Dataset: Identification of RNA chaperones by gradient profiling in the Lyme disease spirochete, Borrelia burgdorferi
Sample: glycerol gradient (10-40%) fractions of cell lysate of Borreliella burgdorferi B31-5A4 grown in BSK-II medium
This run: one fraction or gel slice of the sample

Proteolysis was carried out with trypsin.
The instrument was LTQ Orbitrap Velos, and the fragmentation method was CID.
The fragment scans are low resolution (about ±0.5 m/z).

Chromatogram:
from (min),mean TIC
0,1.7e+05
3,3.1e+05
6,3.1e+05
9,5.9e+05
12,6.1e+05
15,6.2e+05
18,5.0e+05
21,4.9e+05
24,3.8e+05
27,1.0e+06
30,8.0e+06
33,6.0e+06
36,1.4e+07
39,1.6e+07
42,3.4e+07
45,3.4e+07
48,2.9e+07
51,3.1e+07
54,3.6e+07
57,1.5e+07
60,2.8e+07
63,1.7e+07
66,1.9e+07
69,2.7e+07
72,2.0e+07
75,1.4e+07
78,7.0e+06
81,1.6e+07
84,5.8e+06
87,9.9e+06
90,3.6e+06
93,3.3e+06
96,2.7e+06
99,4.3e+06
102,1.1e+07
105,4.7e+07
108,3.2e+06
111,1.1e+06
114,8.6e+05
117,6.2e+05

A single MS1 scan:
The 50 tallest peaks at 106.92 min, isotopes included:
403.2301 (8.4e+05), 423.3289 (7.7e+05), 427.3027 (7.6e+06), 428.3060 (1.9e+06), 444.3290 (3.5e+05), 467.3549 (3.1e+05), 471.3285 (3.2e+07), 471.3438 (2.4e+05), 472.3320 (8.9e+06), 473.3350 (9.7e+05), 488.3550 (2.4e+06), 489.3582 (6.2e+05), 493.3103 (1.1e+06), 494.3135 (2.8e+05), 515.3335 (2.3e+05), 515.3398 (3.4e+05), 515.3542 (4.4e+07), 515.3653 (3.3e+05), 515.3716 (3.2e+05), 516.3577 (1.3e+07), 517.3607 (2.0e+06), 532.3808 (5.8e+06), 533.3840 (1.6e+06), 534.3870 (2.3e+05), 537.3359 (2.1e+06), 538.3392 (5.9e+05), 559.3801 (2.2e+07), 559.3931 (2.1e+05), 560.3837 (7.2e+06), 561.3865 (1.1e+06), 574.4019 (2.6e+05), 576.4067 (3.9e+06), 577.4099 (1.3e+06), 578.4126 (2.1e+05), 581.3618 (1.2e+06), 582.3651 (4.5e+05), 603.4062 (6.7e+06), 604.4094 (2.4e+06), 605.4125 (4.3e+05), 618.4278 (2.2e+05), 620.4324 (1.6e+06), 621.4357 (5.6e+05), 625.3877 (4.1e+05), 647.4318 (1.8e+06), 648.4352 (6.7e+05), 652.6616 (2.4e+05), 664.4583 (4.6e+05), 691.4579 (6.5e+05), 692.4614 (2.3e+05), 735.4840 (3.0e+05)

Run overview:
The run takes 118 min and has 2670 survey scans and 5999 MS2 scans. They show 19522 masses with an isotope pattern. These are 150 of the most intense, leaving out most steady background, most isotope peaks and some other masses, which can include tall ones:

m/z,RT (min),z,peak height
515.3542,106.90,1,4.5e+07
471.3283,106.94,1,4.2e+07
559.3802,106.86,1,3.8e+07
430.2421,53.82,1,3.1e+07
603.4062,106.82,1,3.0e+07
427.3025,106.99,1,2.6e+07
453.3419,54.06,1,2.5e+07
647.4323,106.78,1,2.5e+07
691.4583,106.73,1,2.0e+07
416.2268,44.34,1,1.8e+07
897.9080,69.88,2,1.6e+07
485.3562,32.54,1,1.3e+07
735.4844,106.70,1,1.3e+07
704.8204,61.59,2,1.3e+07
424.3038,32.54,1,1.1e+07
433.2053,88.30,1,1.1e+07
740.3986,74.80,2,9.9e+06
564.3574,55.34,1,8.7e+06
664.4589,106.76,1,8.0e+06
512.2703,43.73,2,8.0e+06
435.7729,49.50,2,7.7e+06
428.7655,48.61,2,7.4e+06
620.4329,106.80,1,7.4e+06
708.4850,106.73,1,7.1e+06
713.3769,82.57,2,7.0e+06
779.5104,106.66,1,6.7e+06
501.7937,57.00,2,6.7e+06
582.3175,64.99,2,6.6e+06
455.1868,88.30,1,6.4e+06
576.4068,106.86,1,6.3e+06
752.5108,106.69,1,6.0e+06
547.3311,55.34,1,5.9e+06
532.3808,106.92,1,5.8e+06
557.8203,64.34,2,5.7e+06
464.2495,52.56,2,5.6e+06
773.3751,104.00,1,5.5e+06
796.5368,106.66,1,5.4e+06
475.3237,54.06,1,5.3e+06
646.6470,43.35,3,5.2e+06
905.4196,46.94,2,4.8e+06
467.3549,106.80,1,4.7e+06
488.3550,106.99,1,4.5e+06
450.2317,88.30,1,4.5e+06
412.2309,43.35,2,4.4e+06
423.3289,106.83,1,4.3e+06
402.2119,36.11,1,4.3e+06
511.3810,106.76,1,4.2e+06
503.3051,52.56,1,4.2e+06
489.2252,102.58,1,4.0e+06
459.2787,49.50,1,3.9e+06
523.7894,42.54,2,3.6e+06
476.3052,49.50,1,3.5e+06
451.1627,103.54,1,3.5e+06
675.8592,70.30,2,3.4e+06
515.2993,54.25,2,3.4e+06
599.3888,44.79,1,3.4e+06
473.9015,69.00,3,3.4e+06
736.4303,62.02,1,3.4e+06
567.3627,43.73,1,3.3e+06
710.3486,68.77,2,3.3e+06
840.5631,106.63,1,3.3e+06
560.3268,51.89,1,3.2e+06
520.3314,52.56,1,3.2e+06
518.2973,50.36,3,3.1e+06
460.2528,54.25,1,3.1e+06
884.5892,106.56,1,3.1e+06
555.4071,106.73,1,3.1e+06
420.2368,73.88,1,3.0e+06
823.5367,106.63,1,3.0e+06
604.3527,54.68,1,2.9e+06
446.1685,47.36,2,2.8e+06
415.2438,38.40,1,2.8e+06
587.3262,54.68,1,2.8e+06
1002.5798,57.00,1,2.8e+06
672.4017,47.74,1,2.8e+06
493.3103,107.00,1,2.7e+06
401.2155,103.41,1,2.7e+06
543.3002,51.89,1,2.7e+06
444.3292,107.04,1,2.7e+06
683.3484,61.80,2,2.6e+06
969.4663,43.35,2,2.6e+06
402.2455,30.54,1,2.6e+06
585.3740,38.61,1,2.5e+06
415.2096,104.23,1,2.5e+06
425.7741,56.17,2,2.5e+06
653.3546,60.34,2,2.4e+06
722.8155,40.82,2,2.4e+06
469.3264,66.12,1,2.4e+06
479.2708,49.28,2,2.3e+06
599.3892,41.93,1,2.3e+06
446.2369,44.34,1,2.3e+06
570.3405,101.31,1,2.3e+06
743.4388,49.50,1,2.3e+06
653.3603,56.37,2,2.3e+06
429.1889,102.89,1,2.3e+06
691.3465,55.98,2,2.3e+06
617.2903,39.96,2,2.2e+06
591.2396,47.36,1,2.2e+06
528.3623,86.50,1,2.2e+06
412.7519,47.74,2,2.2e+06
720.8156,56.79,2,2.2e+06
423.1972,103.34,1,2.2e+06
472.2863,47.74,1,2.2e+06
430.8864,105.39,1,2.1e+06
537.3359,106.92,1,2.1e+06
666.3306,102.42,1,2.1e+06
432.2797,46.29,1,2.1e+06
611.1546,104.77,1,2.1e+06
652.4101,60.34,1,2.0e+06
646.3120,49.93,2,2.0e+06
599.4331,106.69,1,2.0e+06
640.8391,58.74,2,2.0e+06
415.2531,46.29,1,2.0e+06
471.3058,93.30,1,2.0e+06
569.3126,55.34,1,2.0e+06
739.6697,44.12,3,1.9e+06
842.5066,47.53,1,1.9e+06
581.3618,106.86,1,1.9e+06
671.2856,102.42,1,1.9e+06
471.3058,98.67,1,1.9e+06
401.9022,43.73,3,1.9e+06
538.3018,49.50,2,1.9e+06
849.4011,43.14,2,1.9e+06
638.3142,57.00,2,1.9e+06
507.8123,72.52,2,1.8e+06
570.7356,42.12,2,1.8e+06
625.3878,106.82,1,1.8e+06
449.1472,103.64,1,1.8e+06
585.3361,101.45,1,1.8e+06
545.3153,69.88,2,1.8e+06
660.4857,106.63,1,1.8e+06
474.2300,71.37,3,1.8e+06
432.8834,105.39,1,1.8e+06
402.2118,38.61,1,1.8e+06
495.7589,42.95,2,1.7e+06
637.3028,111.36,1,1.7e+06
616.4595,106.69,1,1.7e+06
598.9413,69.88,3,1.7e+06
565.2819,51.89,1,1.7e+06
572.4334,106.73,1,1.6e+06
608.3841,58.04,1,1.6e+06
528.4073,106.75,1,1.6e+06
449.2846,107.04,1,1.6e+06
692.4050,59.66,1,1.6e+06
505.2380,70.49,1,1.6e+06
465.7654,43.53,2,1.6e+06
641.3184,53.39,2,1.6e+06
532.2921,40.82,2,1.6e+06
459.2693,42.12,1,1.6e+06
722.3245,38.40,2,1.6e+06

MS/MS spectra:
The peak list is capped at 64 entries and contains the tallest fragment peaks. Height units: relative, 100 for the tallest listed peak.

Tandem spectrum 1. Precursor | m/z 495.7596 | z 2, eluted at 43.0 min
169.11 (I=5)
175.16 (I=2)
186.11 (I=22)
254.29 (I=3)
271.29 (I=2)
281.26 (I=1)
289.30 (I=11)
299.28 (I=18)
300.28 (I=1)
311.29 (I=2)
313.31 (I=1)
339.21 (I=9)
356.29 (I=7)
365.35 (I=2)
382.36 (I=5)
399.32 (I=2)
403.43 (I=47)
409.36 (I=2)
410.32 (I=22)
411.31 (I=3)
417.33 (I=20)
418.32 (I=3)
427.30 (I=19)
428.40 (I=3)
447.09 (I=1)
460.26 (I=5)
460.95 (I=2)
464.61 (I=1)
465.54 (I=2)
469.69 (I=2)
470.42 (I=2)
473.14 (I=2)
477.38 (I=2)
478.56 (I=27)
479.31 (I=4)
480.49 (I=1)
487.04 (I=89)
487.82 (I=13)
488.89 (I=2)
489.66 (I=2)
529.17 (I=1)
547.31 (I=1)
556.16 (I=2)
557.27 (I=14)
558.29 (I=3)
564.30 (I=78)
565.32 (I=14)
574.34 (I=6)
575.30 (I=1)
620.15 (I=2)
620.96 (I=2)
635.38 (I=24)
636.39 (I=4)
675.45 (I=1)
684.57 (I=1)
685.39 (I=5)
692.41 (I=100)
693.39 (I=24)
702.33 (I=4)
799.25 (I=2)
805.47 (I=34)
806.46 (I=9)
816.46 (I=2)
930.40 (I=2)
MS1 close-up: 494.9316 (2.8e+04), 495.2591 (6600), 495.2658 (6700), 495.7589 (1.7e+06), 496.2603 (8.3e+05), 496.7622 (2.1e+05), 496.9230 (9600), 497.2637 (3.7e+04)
Peak labels:
y1+ +R: 175.16
y2+ +N: 289.30
y3+ +Q: 417.33
y4+ +F: 564.30
y5+ +A: 635.38
y6+ +G: 692.41
y7+ +L: 805.47
y7++: 403.43
y8++ +N: 460.26
b2+ +AN: 186.11
b3+ +L: 299.28
b4+ +G: 356.29
b5+ +A: 427.30
b6+ +F: 574.34
b7+ +Q: 702.33
b8+ +N: 816.46
b2-NH3+: 169.11
b4-NH3+: 339.21
b5-H2O+: 409.36
b5-NH3+: 410.32
b6-NH3+: 557.27
b7-NH3+: 685.39
precursor-H2O++: 487.04
b5-NH3+ M+1: 411.31
y3+ M+1: 418.32
b5+ M+1: 428.40
b6-NH3+ M+1: 558.29
y4+ M+1: 565.32
b6+ M+1: 575.30
y5+ M+1: 636.39
y6+ M+1: 693.39
y7+ M+1: 806.46
Sequence: ANLGAFQNR
Chance of being right: 99%
Protein: Flagellar filament 41 kDa core protein (fla, P11089)

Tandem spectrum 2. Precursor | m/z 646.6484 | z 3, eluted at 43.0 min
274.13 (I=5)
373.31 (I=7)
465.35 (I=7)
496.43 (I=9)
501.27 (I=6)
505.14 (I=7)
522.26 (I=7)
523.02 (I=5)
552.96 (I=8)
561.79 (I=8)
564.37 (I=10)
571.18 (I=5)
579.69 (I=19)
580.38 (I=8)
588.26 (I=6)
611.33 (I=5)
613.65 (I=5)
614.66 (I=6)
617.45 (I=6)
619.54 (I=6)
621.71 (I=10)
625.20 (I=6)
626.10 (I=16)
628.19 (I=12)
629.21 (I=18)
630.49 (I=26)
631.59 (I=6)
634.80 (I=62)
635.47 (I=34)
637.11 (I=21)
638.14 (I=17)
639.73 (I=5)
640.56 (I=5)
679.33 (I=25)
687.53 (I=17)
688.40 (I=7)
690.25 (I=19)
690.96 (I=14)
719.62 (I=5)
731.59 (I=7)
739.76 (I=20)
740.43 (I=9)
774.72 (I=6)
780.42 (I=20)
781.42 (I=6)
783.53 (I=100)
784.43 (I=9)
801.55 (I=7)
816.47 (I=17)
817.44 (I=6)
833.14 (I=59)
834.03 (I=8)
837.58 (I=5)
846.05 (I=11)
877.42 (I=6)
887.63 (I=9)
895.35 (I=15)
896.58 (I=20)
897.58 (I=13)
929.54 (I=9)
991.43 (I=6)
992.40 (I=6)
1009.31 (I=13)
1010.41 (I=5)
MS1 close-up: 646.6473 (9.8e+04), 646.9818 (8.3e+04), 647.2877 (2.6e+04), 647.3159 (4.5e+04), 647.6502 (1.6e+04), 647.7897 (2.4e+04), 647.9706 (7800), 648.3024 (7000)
Peak labels:
y6+: 564.37
y7+ +D: 679.33
y8+ +T: 780.42
y9+ +D: 895.35
y11++ +LN: 561.79
y14++ +SVE: 719.62
y16++ +EV: 833.14
b5+: 501.27
b6+ +S: 588.26
b8+ +VE: 816.47
b9+ +L: 929.54
b9++: 465.35
b10++ +N: 522.26
b11++ +D: 579.69
b12++ +T: 630.49
b14++ +DS: 731.59
b17++ +SAA: 846.05
y4-NH3+: 373.31
y9-H2O+: 877.42
y10-H2O++: 496.43
b18-H2O++: 887.63
b18++ or y18-H2O++: 896.58
y8+ M+1: 781.42
b8+ M+1: 817.44
Sequence: KSGEVSVELNDTDSSAATK
Chance of being right: 99%
Protein: Outer surface protein A (ospA, P0CL66)

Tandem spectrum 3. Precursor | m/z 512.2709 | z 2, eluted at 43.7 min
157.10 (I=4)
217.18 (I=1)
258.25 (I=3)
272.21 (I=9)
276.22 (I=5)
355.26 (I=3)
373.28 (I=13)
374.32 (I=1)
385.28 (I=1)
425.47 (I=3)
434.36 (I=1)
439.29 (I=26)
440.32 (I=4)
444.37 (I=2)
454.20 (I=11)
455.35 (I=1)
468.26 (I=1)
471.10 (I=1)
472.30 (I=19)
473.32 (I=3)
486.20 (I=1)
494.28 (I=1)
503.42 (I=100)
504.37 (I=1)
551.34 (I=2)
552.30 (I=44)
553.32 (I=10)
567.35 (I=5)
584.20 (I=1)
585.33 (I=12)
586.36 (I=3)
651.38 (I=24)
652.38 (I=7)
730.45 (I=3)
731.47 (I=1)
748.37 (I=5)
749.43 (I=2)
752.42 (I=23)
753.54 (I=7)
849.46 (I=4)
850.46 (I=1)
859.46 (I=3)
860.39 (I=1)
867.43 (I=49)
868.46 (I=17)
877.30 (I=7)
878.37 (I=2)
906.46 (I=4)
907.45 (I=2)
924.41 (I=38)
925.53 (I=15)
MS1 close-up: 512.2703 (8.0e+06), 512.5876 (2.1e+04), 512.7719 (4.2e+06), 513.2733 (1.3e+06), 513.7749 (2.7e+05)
Peak labels:
y2+ +EK: 276.22
y3+ +Y: 439.29
y4+ +L: 552.30
y5+ +V: 651.38
y6+ +T: 752.42
y7+ +D: 867.43
y8+ +G: 924.41
b2+ +VG: 157.10
b3+ +D: 272.21
b4+ +T: 373.28
b5+ +V: 472.30
b6+ +L: 585.33
b7+ +Y: 748.37
b8+ +E: 877.30
y2-H2O+: 258.25
y8-H2O+: 906.46
b4-H2O+: 355.26
b5-H2O+: 454.20
b6-H2O+: 567.35
b7-H2O+: 730.45
b8-H2O+: 859.46
precursor-H2O++: 503.42
b4+ M+1: 374.32
y3+ M+1: 440.32
b5-H2O+ M+1: 455.35
b5+ M+1: 473.32
y4+ M+1: 553.32
b6+ M+1: 586.36
y5+ M+1: 652.38
b7-H2O+ M+1: 731.47
b7+ M+1: 749.43
y6+ M+1: 753.54
b8-H2O+ M+1: 860.39
y7+ M+1: 868.46
b8+ M+1: 878.37
y8+ M+1: 925.53
Sequence: VGDTVLYEK
Chance of being right: 99%
Protein: Co-chaperonin GroES (groES, O51683)

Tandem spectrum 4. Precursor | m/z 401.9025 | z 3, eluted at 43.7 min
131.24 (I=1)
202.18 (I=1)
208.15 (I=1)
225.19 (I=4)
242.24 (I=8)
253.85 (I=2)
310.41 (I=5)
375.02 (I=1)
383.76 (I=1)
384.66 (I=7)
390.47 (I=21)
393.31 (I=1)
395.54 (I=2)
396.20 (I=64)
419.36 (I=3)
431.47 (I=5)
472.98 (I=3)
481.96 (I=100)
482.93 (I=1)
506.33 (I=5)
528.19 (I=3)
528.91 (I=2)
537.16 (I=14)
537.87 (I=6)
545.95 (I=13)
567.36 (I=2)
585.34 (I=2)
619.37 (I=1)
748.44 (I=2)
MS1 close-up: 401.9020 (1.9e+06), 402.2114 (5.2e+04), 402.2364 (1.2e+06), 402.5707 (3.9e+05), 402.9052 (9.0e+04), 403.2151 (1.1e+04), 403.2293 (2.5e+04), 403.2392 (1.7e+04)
Peak labels:
y4+: 419.36
y5+ +S: 506.33
y5++: 253.85
y6+ +L: 619.37
y6++: 310.41
y7+ +E: 748.44
y8++ +L: 431.47
y9++ +T: 481.96
y10++ +Q: 545.95
b2+ +LQ: 242.24
b5+ +TLE: 585.34
y9-H2O++: 472.98
b2-NH3+: 225.19
y10-H2O++ or y10-NH3++: 537.16
precursor-H2O+++: 396.20
Sequence: LQTLELSSGKK
Chance of being right: 99%
Protein: Phosphocarrier protein HPr (ptsH, O51507)

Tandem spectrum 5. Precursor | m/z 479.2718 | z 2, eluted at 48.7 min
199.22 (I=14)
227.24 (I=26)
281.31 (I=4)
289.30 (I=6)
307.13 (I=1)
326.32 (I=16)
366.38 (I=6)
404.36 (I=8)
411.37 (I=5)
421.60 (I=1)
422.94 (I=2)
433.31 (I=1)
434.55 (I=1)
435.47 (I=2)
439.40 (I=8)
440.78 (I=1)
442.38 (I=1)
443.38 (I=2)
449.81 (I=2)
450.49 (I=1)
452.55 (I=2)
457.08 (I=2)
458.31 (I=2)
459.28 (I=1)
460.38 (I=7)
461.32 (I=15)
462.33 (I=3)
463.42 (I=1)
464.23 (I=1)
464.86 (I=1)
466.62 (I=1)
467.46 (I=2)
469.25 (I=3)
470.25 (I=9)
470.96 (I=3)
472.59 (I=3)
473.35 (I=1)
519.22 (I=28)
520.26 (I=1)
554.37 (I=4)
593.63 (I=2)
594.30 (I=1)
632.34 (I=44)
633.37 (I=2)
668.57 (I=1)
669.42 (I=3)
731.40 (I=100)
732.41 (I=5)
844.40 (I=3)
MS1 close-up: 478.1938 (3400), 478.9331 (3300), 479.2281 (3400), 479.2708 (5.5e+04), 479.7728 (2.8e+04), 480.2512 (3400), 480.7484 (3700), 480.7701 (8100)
Peak labels:
y2+ +NR: 289.30
y3+ +D: 404.36
y4+ +D: 519.22
y5+ +I: 632.34
y6+ +V: 731.40
y6++: 366.38
y7+ +L: 844.40
b2+ +IL: 227.24
b3+ +V: 326.32
b4+ +I: 439.40
b5+ +D: 554.37
b6+ +D: 669.42
a2+: 199.22
a4+: 411.37
precursor-H2O++: 470.25
y4+ M+1: 520.26
y5+ M+1: 633.37
y6+ M+1: 732.41
Sequence: ILVIDDNR
Chance of being right: 99%
Protein: Chemotaxis response regulator (BB_0570, O51517)

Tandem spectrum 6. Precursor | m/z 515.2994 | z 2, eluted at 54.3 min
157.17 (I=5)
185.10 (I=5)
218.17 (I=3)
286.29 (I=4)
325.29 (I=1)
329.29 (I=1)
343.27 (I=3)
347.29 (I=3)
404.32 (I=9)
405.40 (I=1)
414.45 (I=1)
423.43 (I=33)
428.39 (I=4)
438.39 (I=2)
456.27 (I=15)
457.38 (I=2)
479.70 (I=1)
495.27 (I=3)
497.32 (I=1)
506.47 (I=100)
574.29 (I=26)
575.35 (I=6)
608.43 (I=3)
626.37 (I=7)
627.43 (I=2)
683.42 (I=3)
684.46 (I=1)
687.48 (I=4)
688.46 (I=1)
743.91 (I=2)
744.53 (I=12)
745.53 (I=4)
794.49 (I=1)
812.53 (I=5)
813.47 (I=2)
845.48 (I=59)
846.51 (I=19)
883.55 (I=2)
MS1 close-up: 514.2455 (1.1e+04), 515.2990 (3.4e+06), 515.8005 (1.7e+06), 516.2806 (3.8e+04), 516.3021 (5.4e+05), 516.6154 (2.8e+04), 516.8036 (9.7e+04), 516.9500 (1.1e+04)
Peak labels:
y2+ +AK: 218.17
y3+ +E: 347.29
y4+ +G: 404.32
y6+ +GL: 574.29
y7+ +L: 687.48
y8+ +G: 744.53
y9+ +T: 845.48
y9++: 423.43
b2+ +AI: 185.10
b3+ +T: 286.29
b4+ +G: 343.27
b5+ +L: 456.27
b7+ +GL: 626.37
b8+ +G: 683.42
b9+ +E: 812.53
b10+ +A: 883.55
b6-H2O+: 495.27
b7-H2O+: 608.43
b9-H2O+: 794.49
a2+: 157.17
a5+: 428.39
precursor-H2O++: 506.47
y4+ M+1: 405.40
b5+ M+1: 457.38
y6+ M+1: 575.35
b7+ M+1: 627.43
b8+ M+1: 684.46
y7+ M+1: 688.46
y8+ M+1: 745.53
b9+ M+1: 813.47
y9+ M+1: 846.51
Sequence: AITGLGLGEAK
Chance of being right: 99%
Protein: Large ribosomal subunit protein bL12 (rplL, O51351)

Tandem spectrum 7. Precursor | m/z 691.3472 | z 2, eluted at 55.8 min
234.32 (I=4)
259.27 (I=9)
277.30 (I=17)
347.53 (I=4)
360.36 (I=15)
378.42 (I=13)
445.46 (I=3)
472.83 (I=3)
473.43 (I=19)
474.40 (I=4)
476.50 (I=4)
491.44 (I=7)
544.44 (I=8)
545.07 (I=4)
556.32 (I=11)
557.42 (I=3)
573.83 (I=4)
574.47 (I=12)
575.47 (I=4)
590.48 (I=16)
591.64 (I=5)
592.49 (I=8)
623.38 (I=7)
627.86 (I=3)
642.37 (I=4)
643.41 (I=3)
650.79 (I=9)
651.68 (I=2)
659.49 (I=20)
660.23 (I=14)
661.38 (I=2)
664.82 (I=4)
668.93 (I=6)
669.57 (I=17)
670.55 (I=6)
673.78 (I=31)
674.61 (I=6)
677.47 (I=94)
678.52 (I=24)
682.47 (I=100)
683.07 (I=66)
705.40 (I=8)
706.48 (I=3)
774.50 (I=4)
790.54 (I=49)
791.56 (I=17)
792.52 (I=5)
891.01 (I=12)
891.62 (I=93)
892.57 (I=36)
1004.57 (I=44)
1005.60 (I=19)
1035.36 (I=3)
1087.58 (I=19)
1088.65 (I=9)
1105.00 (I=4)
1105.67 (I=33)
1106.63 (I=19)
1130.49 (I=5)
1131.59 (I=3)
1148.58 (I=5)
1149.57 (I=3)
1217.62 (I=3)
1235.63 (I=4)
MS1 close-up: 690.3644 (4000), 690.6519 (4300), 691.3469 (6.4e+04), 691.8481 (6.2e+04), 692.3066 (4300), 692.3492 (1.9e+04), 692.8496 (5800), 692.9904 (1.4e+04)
Peak labels:
y2+ +SK: 234.32
y3+ +L: 347.53
y4+ +E: 476.50
y5+ +N: 590.48
y6+ +S: 677.47
y7+ +I: 790.54
y8+ +T: 891.62
y9+ +L: 1004.57
y10+ +T: 1105.67
b2+ +M(ox)E: 277.30
b3+ +T: 378.42
b4+ +L: 491.44
b5+ +T: 592.49
b6+ +I: 705.40
b10+: 1148.58
b11+ +S: 1235.63
y6-H2O+: 659.49
y10-H2O+: 1087.58
b2-H2O+: 259.27
b3-H2O+: 360.36
b4-H2O+: 473.43
b5-H2O+: 574.47
b7-H2O+: 774.50
precursor-H2O++: 682.47
b4-H2O+ M+1: 474.40
b5-H2O+ M+1: 575.47
y5+ M+1: 591.64
y6+ M+1: 678.52
b6+ M+1: 706.48
y7+ M+1: 791.56
y8+ M+1: 892.57
y9+ M+1: 1005.60
y10-H2O+ M+1: 1088.65
y10+ M+1: 1106.63
b10+ M+1: 1149.57
Sequence: M(ox)ETLTISNELSK
Chance of being right: 99%
Protein: KTSC domain-containing protein (BbuZS7_0551, A0A0H3C1V9)

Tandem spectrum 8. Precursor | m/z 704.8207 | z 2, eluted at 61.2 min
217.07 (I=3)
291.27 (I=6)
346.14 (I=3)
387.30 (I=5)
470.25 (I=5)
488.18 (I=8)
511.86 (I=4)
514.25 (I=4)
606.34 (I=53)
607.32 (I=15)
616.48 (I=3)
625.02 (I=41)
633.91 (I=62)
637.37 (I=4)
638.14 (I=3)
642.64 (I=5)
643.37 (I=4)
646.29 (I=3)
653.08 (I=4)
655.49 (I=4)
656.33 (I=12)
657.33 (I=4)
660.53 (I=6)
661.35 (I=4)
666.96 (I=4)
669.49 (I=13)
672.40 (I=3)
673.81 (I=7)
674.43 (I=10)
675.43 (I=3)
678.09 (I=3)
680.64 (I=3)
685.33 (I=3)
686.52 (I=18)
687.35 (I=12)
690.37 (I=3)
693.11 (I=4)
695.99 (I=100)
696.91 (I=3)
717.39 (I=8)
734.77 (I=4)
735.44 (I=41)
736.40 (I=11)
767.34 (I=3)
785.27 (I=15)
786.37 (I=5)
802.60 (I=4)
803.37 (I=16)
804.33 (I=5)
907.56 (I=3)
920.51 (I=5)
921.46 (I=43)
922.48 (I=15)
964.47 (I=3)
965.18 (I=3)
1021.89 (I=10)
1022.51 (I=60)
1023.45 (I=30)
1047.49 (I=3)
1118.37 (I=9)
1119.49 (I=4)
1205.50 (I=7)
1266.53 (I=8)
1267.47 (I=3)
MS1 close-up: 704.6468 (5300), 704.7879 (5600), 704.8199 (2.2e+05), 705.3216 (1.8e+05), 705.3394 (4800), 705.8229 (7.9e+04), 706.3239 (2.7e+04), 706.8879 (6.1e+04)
Peak labels:
y3+ +SGK: 291.27
y6+ +PFA: 606.34
y7+ +E: 735.44
y8+ +W: 921.46
y9+ +T: 1022.51
y9++: 511.86
y11+ +DE: 1266.53
y11++: 633.91
y12++ +A: 669.49
b4+: 387.30
b5+ +T: 488.18
b6+ +W: 674.43
b7+ +E: 803.37
b9+ +PF: 1047.49
b10+ +A: 1118.37
b11+ +S: 1205.50
y7-H2O+: 717.39
y11-H2O++: 625.02
b5-H2O+: 470.25
b6-H2O+: 656.33
b7-H2O+: 785.27
a6+: 646.29
precursor-H2O++: 695.99
y6+ M+1: 607.32
b6-H2O+ M+1: 657.33
b6+ M+1: 675.43
y7+ M+1: 736.40
b7-H2O+ M+1: 786.37
b7+ M+1: 804.33
y8+ M+1: 922.48
y9+ M+1: 1023.45
b10+ M+1: 1119.49
y11+ M+1: 1267.47
Sequence: AADETWEPFASGK
Chance of being right: 99%
Protein: Transthyretin (TTR, O46375, Bos taurus), a common contaminant

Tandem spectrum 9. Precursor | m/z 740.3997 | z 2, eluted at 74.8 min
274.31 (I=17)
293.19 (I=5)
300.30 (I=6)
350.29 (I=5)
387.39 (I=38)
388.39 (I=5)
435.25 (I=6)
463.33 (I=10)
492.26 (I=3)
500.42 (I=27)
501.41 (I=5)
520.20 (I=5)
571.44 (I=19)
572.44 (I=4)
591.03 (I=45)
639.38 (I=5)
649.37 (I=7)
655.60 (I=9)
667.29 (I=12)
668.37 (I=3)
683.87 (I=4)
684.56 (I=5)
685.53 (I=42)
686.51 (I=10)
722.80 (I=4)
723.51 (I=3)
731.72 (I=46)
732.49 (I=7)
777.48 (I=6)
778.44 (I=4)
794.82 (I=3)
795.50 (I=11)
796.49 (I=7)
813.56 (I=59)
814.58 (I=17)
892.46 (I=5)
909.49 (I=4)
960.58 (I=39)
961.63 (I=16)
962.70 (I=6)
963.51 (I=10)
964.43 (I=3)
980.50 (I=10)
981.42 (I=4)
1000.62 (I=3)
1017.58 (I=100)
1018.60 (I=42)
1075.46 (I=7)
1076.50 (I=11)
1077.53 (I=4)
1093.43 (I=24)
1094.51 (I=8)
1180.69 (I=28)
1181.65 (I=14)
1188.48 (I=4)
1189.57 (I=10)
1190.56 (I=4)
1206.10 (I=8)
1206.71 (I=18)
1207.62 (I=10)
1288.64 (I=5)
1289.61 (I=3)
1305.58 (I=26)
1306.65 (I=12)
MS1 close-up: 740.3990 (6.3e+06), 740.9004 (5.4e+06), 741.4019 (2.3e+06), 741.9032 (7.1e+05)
Peak labels:
y2+ +VR: 274.31
y3+ +I: 387.39
y4+ +L: 500.42
y5+ +A: 571.44
y6+ +N: 685.53
y7+ +Q: 813.56
y8+ +F: 960.58
y9+ +G: 1017.58
y10+ +Y: 1180.69
y10++: 591.03
y11++ +E: 655.60
y12++ +G: 683.87
b3+ +LGE: 300.30
b4+ +Y: 463.33
b5+ +G: 520.20
b6+ +F: 667.29
b7+ +Q: 795.50
b8+ +N: 909.49
b9+ +A: 980.50
b10+ +L: 1093.43
b11+ +I: 1206.71
b12+ +V: 1305.58
y9-NH3+: 1000.62
b6-H2O+: 649.37
b7-H2O+: 777.48
b8-NH3+: 892.46
b9-NH3+: 963.51
b10-H2O+: 1075.46
b10-NH3+: 1076.50
b11-NH3+: 1189.57
b12-NH3+: 1288.64
a4+: 435.25
a5+: 492.26
a6+: 639.38
precursor-H2O++: 731.72
y3+ M+1: 388.39
y4+ M+1: 501.41
y5+ M+1: 572.44
y6+ M+1: 686.51
y7+ M+1: 814.58
y8+ M+1: 961.63
b9-NH3+ M+1: 964.43
b9+ M+1: 981.42
y9+ M+1: 1018.60
b10-NH3+ M+1: 1077.53
b10+ M+1: 1094.51
y10+ M+1: 1181.65
b11-NH3+ M+1: 1190.56
b11+ M+1: 1207.62
b12-NH3+ M+1: 1289.61
b12+ M+1: 1306.65
Sequence: LGEYGFQNALIVR
Chance of being right: 99%
Protein: Albumin (ALB, P02769, Bos taurus), a common contaminant

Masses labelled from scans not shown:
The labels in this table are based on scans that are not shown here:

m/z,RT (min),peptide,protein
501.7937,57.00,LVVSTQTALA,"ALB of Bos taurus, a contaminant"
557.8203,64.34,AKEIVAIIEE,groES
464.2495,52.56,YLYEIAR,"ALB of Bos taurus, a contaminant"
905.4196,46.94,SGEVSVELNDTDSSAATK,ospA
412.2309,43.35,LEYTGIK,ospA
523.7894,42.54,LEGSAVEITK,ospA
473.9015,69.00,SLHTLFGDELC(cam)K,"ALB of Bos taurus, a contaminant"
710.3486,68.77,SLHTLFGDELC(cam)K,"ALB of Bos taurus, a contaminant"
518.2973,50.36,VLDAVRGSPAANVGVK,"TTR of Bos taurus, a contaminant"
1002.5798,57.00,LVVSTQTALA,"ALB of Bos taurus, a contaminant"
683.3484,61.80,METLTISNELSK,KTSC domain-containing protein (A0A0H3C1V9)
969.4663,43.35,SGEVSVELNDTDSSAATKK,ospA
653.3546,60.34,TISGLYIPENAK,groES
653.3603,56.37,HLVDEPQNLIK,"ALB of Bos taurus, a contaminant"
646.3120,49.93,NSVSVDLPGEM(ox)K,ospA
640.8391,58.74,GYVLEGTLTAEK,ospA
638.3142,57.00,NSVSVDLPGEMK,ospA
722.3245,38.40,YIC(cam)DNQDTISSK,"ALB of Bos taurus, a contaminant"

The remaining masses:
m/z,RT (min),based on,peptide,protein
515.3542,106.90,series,"likely a PEG-type polymer or detergent, one of a series with steps of C2H4O",-
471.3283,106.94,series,"likely a PEG-type polymer or detergent, one of a series with steps of C2H4O",-
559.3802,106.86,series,"likely a PEG-type polymer or detergent, one of a series with steps of C2H4O",-
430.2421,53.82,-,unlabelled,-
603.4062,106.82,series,"likely a PEG-type polymer or detergent, one of a series with steps of C2H4O",-
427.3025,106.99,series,"likely a PEG-type polymer or detergent, one of a series with steps of C2H4O",-
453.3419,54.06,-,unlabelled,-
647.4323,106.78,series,"likely a PEG-type polymer or detergent, one of a series with steps of C2H4O",-
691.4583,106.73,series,"likely a PEG-type polymer or detergent, one of a series with steps of C2H4O",-
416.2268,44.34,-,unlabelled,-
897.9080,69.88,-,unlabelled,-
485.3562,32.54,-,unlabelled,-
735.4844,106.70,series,"likely a PEG-type polymer or detergent, one of a series with steps of C2H4O",-
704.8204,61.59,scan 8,AADETWEPFASGK,"TTR of Bos taurus, a contaminant"
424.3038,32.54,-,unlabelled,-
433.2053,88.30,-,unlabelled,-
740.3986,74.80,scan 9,LGEYGFQNALIVR,"ALB of Bos taurus, a contaminant"
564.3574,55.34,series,"likely a PEG-type polymer or detergent, one of a series with steps of C2H4O",-
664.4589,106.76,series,"likely a PEG-type polymer or detergent, one of a series with steps of C2H4O",-
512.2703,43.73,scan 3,VGDTVLYEK,groES
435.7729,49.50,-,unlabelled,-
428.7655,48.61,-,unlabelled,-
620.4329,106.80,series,"likely a PEG-type polymer or detergent, one of a series with steps of C2H4O",-
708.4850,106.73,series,"likely a PEG-type polymer or detergent, one of a series with steps of C2H4O",-
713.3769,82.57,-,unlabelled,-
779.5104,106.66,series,"likely a PEG-type polymer or detergent, one of a series with steps of C2H4O",-
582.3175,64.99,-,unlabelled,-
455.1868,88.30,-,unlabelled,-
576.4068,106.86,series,"likely a PEG-type polymer or detergent, one of a series with steps of C2H4O",-
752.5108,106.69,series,"likely a PEG-type polymer or detergent, one of a series with steps of C2H4O",-
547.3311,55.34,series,"likely a PEG-type polymer or detergent, one of a series with steps of C2H4O",-
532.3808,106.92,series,"likely a PEG-type polymer or detergent, one of a series with steps of C2H4O",-
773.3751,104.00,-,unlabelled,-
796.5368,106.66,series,"likely a PEG-type polymer or detergent, one of a series with steps of C2H4O",-
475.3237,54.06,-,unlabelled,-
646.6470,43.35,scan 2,KSGEVSVELNDTDSSAATK,ospA
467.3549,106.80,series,"likely a PEG-type polymer or detergent, one of a series with steps of C2H4O",-
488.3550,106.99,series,"likely a PEG-type polymer or detergent, one of a series with steps of C2H4O",-
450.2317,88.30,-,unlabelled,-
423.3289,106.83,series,"likely a PEG-type polymer or detergent, one of a series with steps of C2H4O",-
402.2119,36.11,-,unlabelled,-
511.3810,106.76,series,"likely a PEG-type polymer or detergent, one of a series with steps of C2H4O",-
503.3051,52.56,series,"likely a PEG-type polymer or detergent, one of a series with steps of C2H4O",-
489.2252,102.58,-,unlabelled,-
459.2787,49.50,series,"likely a PEG-type polymer or detergent, one of a series with steps of C2H4O",-
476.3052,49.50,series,"likely a PEG-type polymer or detergent, one of a series with steps of C2H4O",-
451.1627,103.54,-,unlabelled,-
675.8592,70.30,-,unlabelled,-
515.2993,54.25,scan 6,AITGLGLGEAK,rplL
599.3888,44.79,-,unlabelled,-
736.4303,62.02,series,"likely a PEG-type polymer or detergent, one of a series with steps of C2H4O",-
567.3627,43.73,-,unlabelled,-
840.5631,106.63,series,"likely a PEG-type polymer or detergent, one of a series with steps of C2H4O",-
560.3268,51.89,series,"likely a PEG-type polymer or detergent, one of a series with steps of C2H4O",-
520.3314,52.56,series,"likely a PEG-type polymer or detergent, one of a series with steps of C2H4O",-
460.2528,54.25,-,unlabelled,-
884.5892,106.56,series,"likely a PEG-type polymer or detergent, one of a series with steps of C2H4O",-
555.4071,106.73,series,"likely a PEG-type polymer or detergent, one of a series with steps of C2H4O",-
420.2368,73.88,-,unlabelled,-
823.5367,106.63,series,"likely a PEG-type polymer or detergent, one of a series with steps of C2H4O",-
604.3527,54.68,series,"likely a PEG-type polymer or detergent, one of a series with steps of C2H4O",-
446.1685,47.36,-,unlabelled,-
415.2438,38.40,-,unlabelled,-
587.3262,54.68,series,"likely a PEG-type polymer or detergent, one of a series with steps of C2H4O",-
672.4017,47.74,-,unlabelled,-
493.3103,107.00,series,"likely a PEG-type polymer or detergent, one of a series with steps of C2H4O",-
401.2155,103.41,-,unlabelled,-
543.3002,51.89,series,"likely a PEG-type polymer or detergent, one of a series with steps of C2H4O",-
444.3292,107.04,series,"likely a PEG-type polymer or detergent, one of a series with steps of C2H4O",-
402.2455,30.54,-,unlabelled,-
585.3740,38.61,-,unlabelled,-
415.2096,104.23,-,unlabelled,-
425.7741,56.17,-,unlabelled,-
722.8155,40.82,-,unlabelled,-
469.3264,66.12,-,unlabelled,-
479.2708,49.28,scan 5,ILVIDDNR,Chemotaxis response regulator (O51517)
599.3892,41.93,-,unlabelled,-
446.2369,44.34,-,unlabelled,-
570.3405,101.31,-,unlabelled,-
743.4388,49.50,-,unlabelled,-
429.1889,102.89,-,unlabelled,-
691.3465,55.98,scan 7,M(ox)ETLTISNELSK,KTSC domain-containing protein (A0A0H3C1V9)
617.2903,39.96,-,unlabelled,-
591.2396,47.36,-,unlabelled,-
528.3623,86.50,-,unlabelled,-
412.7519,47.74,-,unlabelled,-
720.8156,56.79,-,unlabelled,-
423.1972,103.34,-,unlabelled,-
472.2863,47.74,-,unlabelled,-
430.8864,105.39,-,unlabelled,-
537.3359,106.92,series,"likely a PEG-type polymer or detergent, one of a series with steps of C2H4O",-
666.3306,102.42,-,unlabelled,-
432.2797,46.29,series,"likely a PEG-type polymer or detergent, one of a series with steps of C2H4O",-
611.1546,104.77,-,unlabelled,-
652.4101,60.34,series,"likely a PEG-type polymer or detergent, one of a series with steps of C2H4O",-
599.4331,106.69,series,"likely a PEG-type polymer or detergent, one of a series with steps of C2H4O",-
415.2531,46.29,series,"likely a PEG-type polymer or detergent, one of a series with steps of C2H4O",-
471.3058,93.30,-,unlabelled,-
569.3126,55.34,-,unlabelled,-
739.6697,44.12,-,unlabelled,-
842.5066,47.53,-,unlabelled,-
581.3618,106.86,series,"likely a PEG-type polymer or detergent, one of a series with steps of C2H4O",-
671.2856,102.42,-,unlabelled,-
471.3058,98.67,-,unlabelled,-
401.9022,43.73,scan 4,LQTLELSSGKK,ptsH
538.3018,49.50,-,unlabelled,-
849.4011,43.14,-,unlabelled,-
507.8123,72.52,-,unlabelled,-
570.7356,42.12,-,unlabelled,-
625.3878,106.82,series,"likely a PEG-type polymer or detergent, one of a series with steps of C2H4O",-
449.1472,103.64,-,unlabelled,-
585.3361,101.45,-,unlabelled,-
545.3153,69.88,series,"likely a PEG-type polymer or detergent, one of a series with steps of C2H4O",-
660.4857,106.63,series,"likely a PEG-type polymer or detergent, one of a series with steps of C2H4O",-
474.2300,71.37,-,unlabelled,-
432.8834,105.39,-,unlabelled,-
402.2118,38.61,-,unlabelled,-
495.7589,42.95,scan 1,ANLGAFQNR,fla
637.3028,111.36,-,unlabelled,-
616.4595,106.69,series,"likely a PEG-type polymer or detergent, one of a series with steps of C2H4O",-
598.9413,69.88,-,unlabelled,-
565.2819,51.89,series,"likely a PEG-type polymer or detergent, one of a series with steps of C2H4O",-
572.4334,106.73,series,"likely a PEG-type polymer or detergent, one of a series with steps of C2H4O",-
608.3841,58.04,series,"likely a PEG-type polymer or detergent, one of a series with steps of C2H4O",-
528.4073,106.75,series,"likely a PEG-type polymer or detergent, one of a series with steps of C2H4O",-
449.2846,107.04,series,"likely a PEG-type polymer or detergent, one of a series with steps of C2H4O",-
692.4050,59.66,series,"likely a PEG-type polymer or detergent, one of a series with steps of C2H4O",-
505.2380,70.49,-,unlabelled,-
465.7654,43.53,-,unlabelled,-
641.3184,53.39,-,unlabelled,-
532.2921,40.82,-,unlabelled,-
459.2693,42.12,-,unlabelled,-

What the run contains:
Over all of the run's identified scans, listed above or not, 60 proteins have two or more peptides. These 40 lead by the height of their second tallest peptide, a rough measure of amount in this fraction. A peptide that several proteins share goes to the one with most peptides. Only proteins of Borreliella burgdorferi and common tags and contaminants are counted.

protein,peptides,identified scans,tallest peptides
"Albumin (ALB, P02769, Bos taurus), a common contaminant",128,195,9.9e+06 6.7e+06 6.3e+06
"Co-chaperonin GroES (groES, O51683)",16,24,8.0e+06 5.7e+06 2.4e+06
"Outer surface protein A (ospA, P0CL66)",64,102,5.2e+06 4.8e+06 4.4e+06
"Transthyretin (TTR, O46375, Bos taurus), a common contaminant",33,58,1.3e+07 3.1e+06 1.8e+06
"Flagellar filament 41 kDa core protein (fla, P11089)",31,63,1.7e+06 1.5e+06 1.3e+06
"KTSC domain-containing protein (BbuZS7_0551, A0A0H3C1V9)",10,18,2.6e+06 1.2e+06 4.2e+05
"Phosphocarrier protein HPr (ptsH, O51507)",9,15,1.9e+06 1.1e+06 6.2e+05
"Putative outer membrane protein BBA03 (BB_A03, Q44849)",14,21,9.9e+05 9.9e+05 9.1e+05
"Chemotaxis response regulator (BB_0570, O51517)",11,24,2.3e+06 9.4e+05 5.4e+05
"Basic membrane protein (BB_0108, O51135)",21,23,1.1e+06 7.1e+05 3.1e+05
"Chaperone protein DnaK (dnaK, P0C922)",30,43,7.1e+05 6.3e+05 5.9e+05
"Ribosome-recycling factor (frr, O51147)",23,32,1.1e+06 6.0e+05 5.6e+05
"Complement C3 (C3, Q2UVX4, Bos taurus), a common contaminant",7,10,7.7e+05 5.8e+05 5.2e+05
"Outer surface protein D (OspD) (ospD, H7C7Q2)",15,19,4.6e+05 4.0e+05 4.0e+05
"Outer surface protein B (ospB, P17739)",17,23,5.5e+05 3.8e+05 2.1e+05
"Apolipoprotein A-I (APOA1, P15497, Bos taurus), a common contaminant",7,10,4.7e+05 3.6e+05 1.5e+05
"Antithrombin-III (SERPINC1, P41361, Bos taurus), a common contaminant",10,15,3.9e+05 3.3e+05 3.1e+05
"Thioredoxin (trxA, O51088)",9,16,4.5e+05 2.4e+05 1.5e+05
6.6 kDa lipoprotein (Q57472),8,13,3.1e+05 2.3e+05 7.4e+04
"Methionine--tRNA ligase (metG, Q44951)",13,17,2.1e+05 2.1e+05 1.6e+05
"Putative phosphotransferase enzyme IIB component BB_0367 (BB_0367, O51340)",8,12,3.9e+05 2.0e+05 1.4e+05
"Keratin, type II cytoskeletal 1 (KRT1, P04264, Homo sapiens), a common contaminant",8,8,2.5e+05 2.0e+05 1.2e+05
"Chaperonin GroEL (groEL, P0C923)",9,11,2.1e+05 1.9e+05 8.0e+04
"Transcriptional/translational repressor BpuR (bpuR, O51076)",13,16,2.8e+05 1.7e+05 1.6e+05
"Translation initiation factor IF-1 (infA, O51191)",5,6,4.5e+05 1.7e+05 1.4e+05
"Large ribosomal subunit protein bL12 (rplL, O51351)",6,11,3.4e+06 1.6e+05 1.5e+05
"Alpha-1-antiproteinase (SERPINA1, P34955, Bos taurus), a common contaminant",5,5,2.1e+05 1.6e+05 7.5e+04
"Flagellar motor switch protein FliN (fliN, Q44903)",4,5,1.7e+05 1.6e+05 9.3e+04
"Acyl carrier protein (acpP, O51647)",5,8,2.2e+05 1.4e+05 1.1e+05
"Glyceraldehyde-3-phosphate dehydrogenase (gap, P46795)",6,6,2.2e+05 1.4e+05 1.2e+05
"Trypsin (P00761, Sus scrofa), a common contaminant",4,4,1.3e+07 1.2e+05 1.7e+04
"Immunogenic protein P37 (BB_K45, O50846)",7,8,3.7e+05 1.1e+05 7.4e+04
"PTS system, cellobiose-specific IIA component (H7C637)",5,7,1.4e+05 1.1e+05 7.6e+04
"Outer membrane protein (BB_0796, O51736)",4,6,4.9e+05 1.0e+05 2.7e+04
"Keratin, type I cytoskeletal 10 (KRT10, P13645, Homo sapiens), a common contaminant",6,6,1.4e+05 9.8e+04 3.7e+04
"Elongation factor Tu (tuf, P50062)",6,8,8.8e+04 8.8e+04 7.7e+04
"Prothrombin (F2, P00735, Bos taurus), a common contaminant",3,3,1.1e+05 8.2e+04 1.2e+04
"Beta-casein (CSN2, P02666, Bos taurus), a common contaminant",5,5,2.4e+05 7.9e+04 7.9e+04
"Lipoprotein, putative (BB_K01, O50805)",5,7,9.7e+04 7.2e+04 2.5e+04
"Nucleoid-associated protein EbfC (ebfC, O51418)",8,10,2.4e+05 7.0e+04 6.2e+04

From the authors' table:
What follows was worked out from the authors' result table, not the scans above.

== Proteins in the upper glycerol-gradient fractions of Borrelia burgdorferi cell lysate ==

Cultured Lyme disease spirochetes (Borrelia burgdorferi strain B31-5A4) were lysed by cryogrinding in a mild detergent buffer, and the cleared lysate was separated by sedimentation through a 10–40% glycerol gradient. This Grad-seq-style approach sorts protein and RNA–protein complexes by size. Only the top ten of twenty fractions were analysed; these hold free proteins and smaller complexes such as those with small RNAs, tRNAs and RNA polymerase. The aim was to find candidate RNA-binding proteins and RNA chaperones.

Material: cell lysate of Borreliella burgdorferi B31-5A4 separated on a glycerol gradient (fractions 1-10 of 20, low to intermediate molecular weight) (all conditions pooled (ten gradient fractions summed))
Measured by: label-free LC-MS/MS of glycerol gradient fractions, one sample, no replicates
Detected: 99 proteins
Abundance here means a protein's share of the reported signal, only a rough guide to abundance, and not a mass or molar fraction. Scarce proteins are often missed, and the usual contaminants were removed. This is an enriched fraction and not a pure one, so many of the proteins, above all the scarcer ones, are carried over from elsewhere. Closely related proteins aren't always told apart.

groEL (Chaperonin GroEL) [P0C923]: 30%; ospA (Outer surface protein A) [P0CL66]: 20%; groES (Co-chaperonin GroES) [O51683]: 8.1%; fla (Flagellar filament 41 kDa core protein) [P11089]: 6.5%; dnaK (Chaperone protein DnaK) [P0C922]: 3.5%; eno (Enolase) [O51312]: 3.3%; gap (Glyceraldehyde-3-phosphate dehydrogenase) [P46795]: 2.9%; apeA (Probable M18 family aminopeptidase 1) [P0C925]: 2.6%; ptsH (Phosphocarrier protein HPr) [O51507]: 2.6%; BB_0570 (Chemotaxis response regulator) [O51517]: 2.1%; BB_A03 (Putative outer membrane protein BBA03) [Q44849]: 2.1%; rplL (Large ribosomal subunit protein bL12) [O51351]: 1.5%; frr (Ribosome-recycling factor) [O51147]: 1.5%; BB_0108 (Basic membrane protein) [O51135]: 1%; ospD (Outer surface protein D (OspD)) [H7C7Q2]: 0.78%; ospB (Outer surface protein B) [P17739]: 0.75%; rpoB (DNA-directed RNA polymerase subunit beta) [Q59191]: 0.64%; ssb (Single-stranded DNA-binding protein) [O51141]: 0.49%; trxA (Thioredoxin) [O51088]: 0.49%; pyk (Pyruvate kinase) [O51323]: 0.47%; BB_0367 (Putative phosphotransferase enzyme IIB component BB_0367) [O51340]: 0.4%; rpsJ (Small ribosomal subunit protein uS10) [P94266]: 0.37%; acpP (Acyl carrier protein) [O51647]: 0.37%; bpuR (Transcriptional/translational repressor BpuR) [O51076]: 0.36%; tuf (Elongation factor Tu) [P50062]: 0.33%; rpoC (DNA-directed RNA polymerase subunit beta') [O51349]: 0.31%; infA (Translation initiation factor IF-1) [O51191]: 0.3%.
lp6.6 (6.6 kDa lipoprotein (Lp6.6 protein)) [H7C7L8]: 0.29%; BB_K45 (Immunogenic protein P37) [O50846]: 0.28%; BB_0168 (DnaK suppressor, putative) [O51190]: 0.28%; metG (Methionine--tRNA ligase) [Q44951]: 0.27%; mreB (Cell shape-determining protein MreB) [O51657]: 0.26%; khpA (RNA-binding protein KhpA) [O51639]: 0.23%; rpsP (Small ribosomal subunit protein bS16) [O51638]: 0.23%; grpE (Protein GrpE) [P28609]: 0.21%; BB_A59 (Lipoprotein) [H7C7K6]: 0.21%; BB_0243 (Glycerol-3-phosphate dehydrogenase, anaerobic) [O51259]: 0.18%; rpoA (DNA-directed RNA polymerase subunit alpha) [O51455]: 0.17%; pnp (Polyribonucleotide nucleotidyltransferase) [O51745]: 0.16%; fliN (Flagellar motor switch protein FliN) [Q44903]: 0.16%; napA (Neutrophil activating protein A (NapA)) [O51633]: 0.16%; BB_K13 (SIMPL domain-containing protein) [O50817]: 0.15%; ftsH (ATP-dependent zinc metalloprotease FtsH) [O51729]: 0.14%; BB_0749 (Uncharacterized protein) [O51690]: 0.14%; gyrA (DNA gyrase subunit A) [O51396]: 0.13%; BB_0713 (zf-RING_7 domain-containing protein) [O51655]: 0.13%; chbA (Chitibiose transporter protein chbA) [O50981]: 0.13%; rpsQ (Small ribosomal subunit protein uS17) [O51440]: 0.13%; BB_0104 (Periplasmic serine protease DO) [O51131]: 0.11%; apeB (Probable M18 family aminopeptidase 2) [O51572]: 0.11%; BB_0238 (Uncharacterized protein) [O51254]: 0.095%; bosR (Borrelia oxidative stress regulator protein BosR) [O51592]: 0.086%; p22 (Outer surface 22 kDa lipoprotein) [P0CL67]: 0.076%; BB_0429 (DUF1893 domain-containing protein) [O51390]: 0.073%.
BB_H37 (Lipoprotein, putative) [O50692]: 0.071%; p66 (Integral outer membrane protein P66) [H7C7N8]: 0.069%; BB_0796 (Outer membrane protein) [O51736]: 0.059%; rpsM (Small ribosomal subunit protein uS13) [O51453]: 0.055%; rpoD (RNA polymerase sigma factor RpoD) [P52323]: 0.055%; glpK (Glycerol kinase) [O51257]: 0.052%; ebfC (Nucleoid-associated protein EbfC) [O51418]: 0.048%; rpsG (Small ribosomal subunit protein uS7) [O51347]: 0.047%; pgk (Phosphoglycerate kinase) [Q59181]: 0.045%; rpsB (Small ribosomal subunit protein uS2) [O51149]: 0.041%; spoVG (Putative septation protein SpoVG) [O51726]: 0.039%; rplY (Large ribosomal subunit protein bL25) [O51727]: 0.036%; fliG (Flagellar motor switch protein FliG) [P52610]: 0.033%; rpsF (Small ribosomal subunit protein bS6) [O51142]: 0.027%; fba (Fructose-bisphosphate aldolase) [O51401]: 0.025%; BB_0335 (OppF) [H7C7L2]: 0.024%; osm28 (Outer membrane porin OMS28) [O50963]: 0.023%; BB_K01 (Lipoprotein, putative) [O50805]: 0.023%; rpsZ (Small ribosomal subunit protein uS14) [O51444]: 0.019%; rpsR (Small ribosomal subunit protein bS18) [O51140]: 0.018%; clpP1 (ATP-dependent Clp protease proteolytic subunit 1) [O51556]: 0.016%; BB_0443 (Spoiiij-associtated protein) [O51399]: 0.014%; BB_0282 (Flagellar protein FlbD) [O51281]: 0.013%; rbsA (Sugar ABC transporter, ATP-binding protein) [O51620]: 0.011%; atpA (V-type ATP synthase alpha chain) [O51121]: 0.01%; rpsO (Small ribosomal subunit protein uS15) [O51744]: 0.01%; BB_0466 (ABC transporter, ATP-binding protein) [O51422]: 0.01%.
BB_D21 (Uncharacterized protein BBD21) [P70843]: 0.01%; BB_A69 (Putative surface protein) [O50958]: 0.0092%; rpsH (Small ribosomal subunit protein uS8) [O51445]: 0.0092%; rpsK (Small ribosomal subunit protein uS11) [O51454]: 0.0089%; rplF (Large ribosomal subunit protein uL6) [O51446]: 0.0064%; rpsI (Small ribosomal subunit protein uS9) [O51313]: 0.0052%; bgp (5-methylthioadenosine/S-adenosylhomocysteine nucleosidase) [O51534]: 0.0052%; BB_0146 (Glycine betaine, L-proline ABC transporter, ATP-binding protein) [O51171]: 0.005%; atpE (V-type ATP synthase subunit E) [O51123]: 0.005%; htpG (Chaperone protein HtpG) [P42555]: 0.005%; der (GTPase Der) [O51461]: 0.0041%; BB_0083 (Uncharacterized protein) [O51110]: 0.0033%; dnaJ (Chaperone protein DnaJ) [P28616]: 0.0032%; gpmA (2,3-bisphosphoglycerate-dependent phosphoglycerate mutase) [O51602]: 0.0032%; fusA (Elongation factor G 1) [O30913]: 0.0029%; rpsD (Small ribosomal subunit protein uS4) [O51560]: 0.0029%; BB_0176 (ATPase family associated with various cellular activities (AAA), putative) [O87927]: 0.0018%; ospC (Outer surface protein C) [Q07337]: 0.0012%.

The chaperonins GroEL and GroES, together with DnaK, rank near the top of the list alongside the abundant surface lipoprotein OspA and flagellin, as expected for a spirochete lysate. The percentages are each protein's share of the summed signal across the ten fractions, not absolute amounts, and the number of replicates is not known. Ribosomal proteins are sparse because intact ribosomes sediment into the deeper fractions that were not analysed, so this is not a complete whole-cell inventory. Known nucleic-acid-binding proteins such as SSB, BpuR, KhpA and ribosome-recycling factor appear, as do the uncharacterized candidates BB0749, BB0713 and BB0796.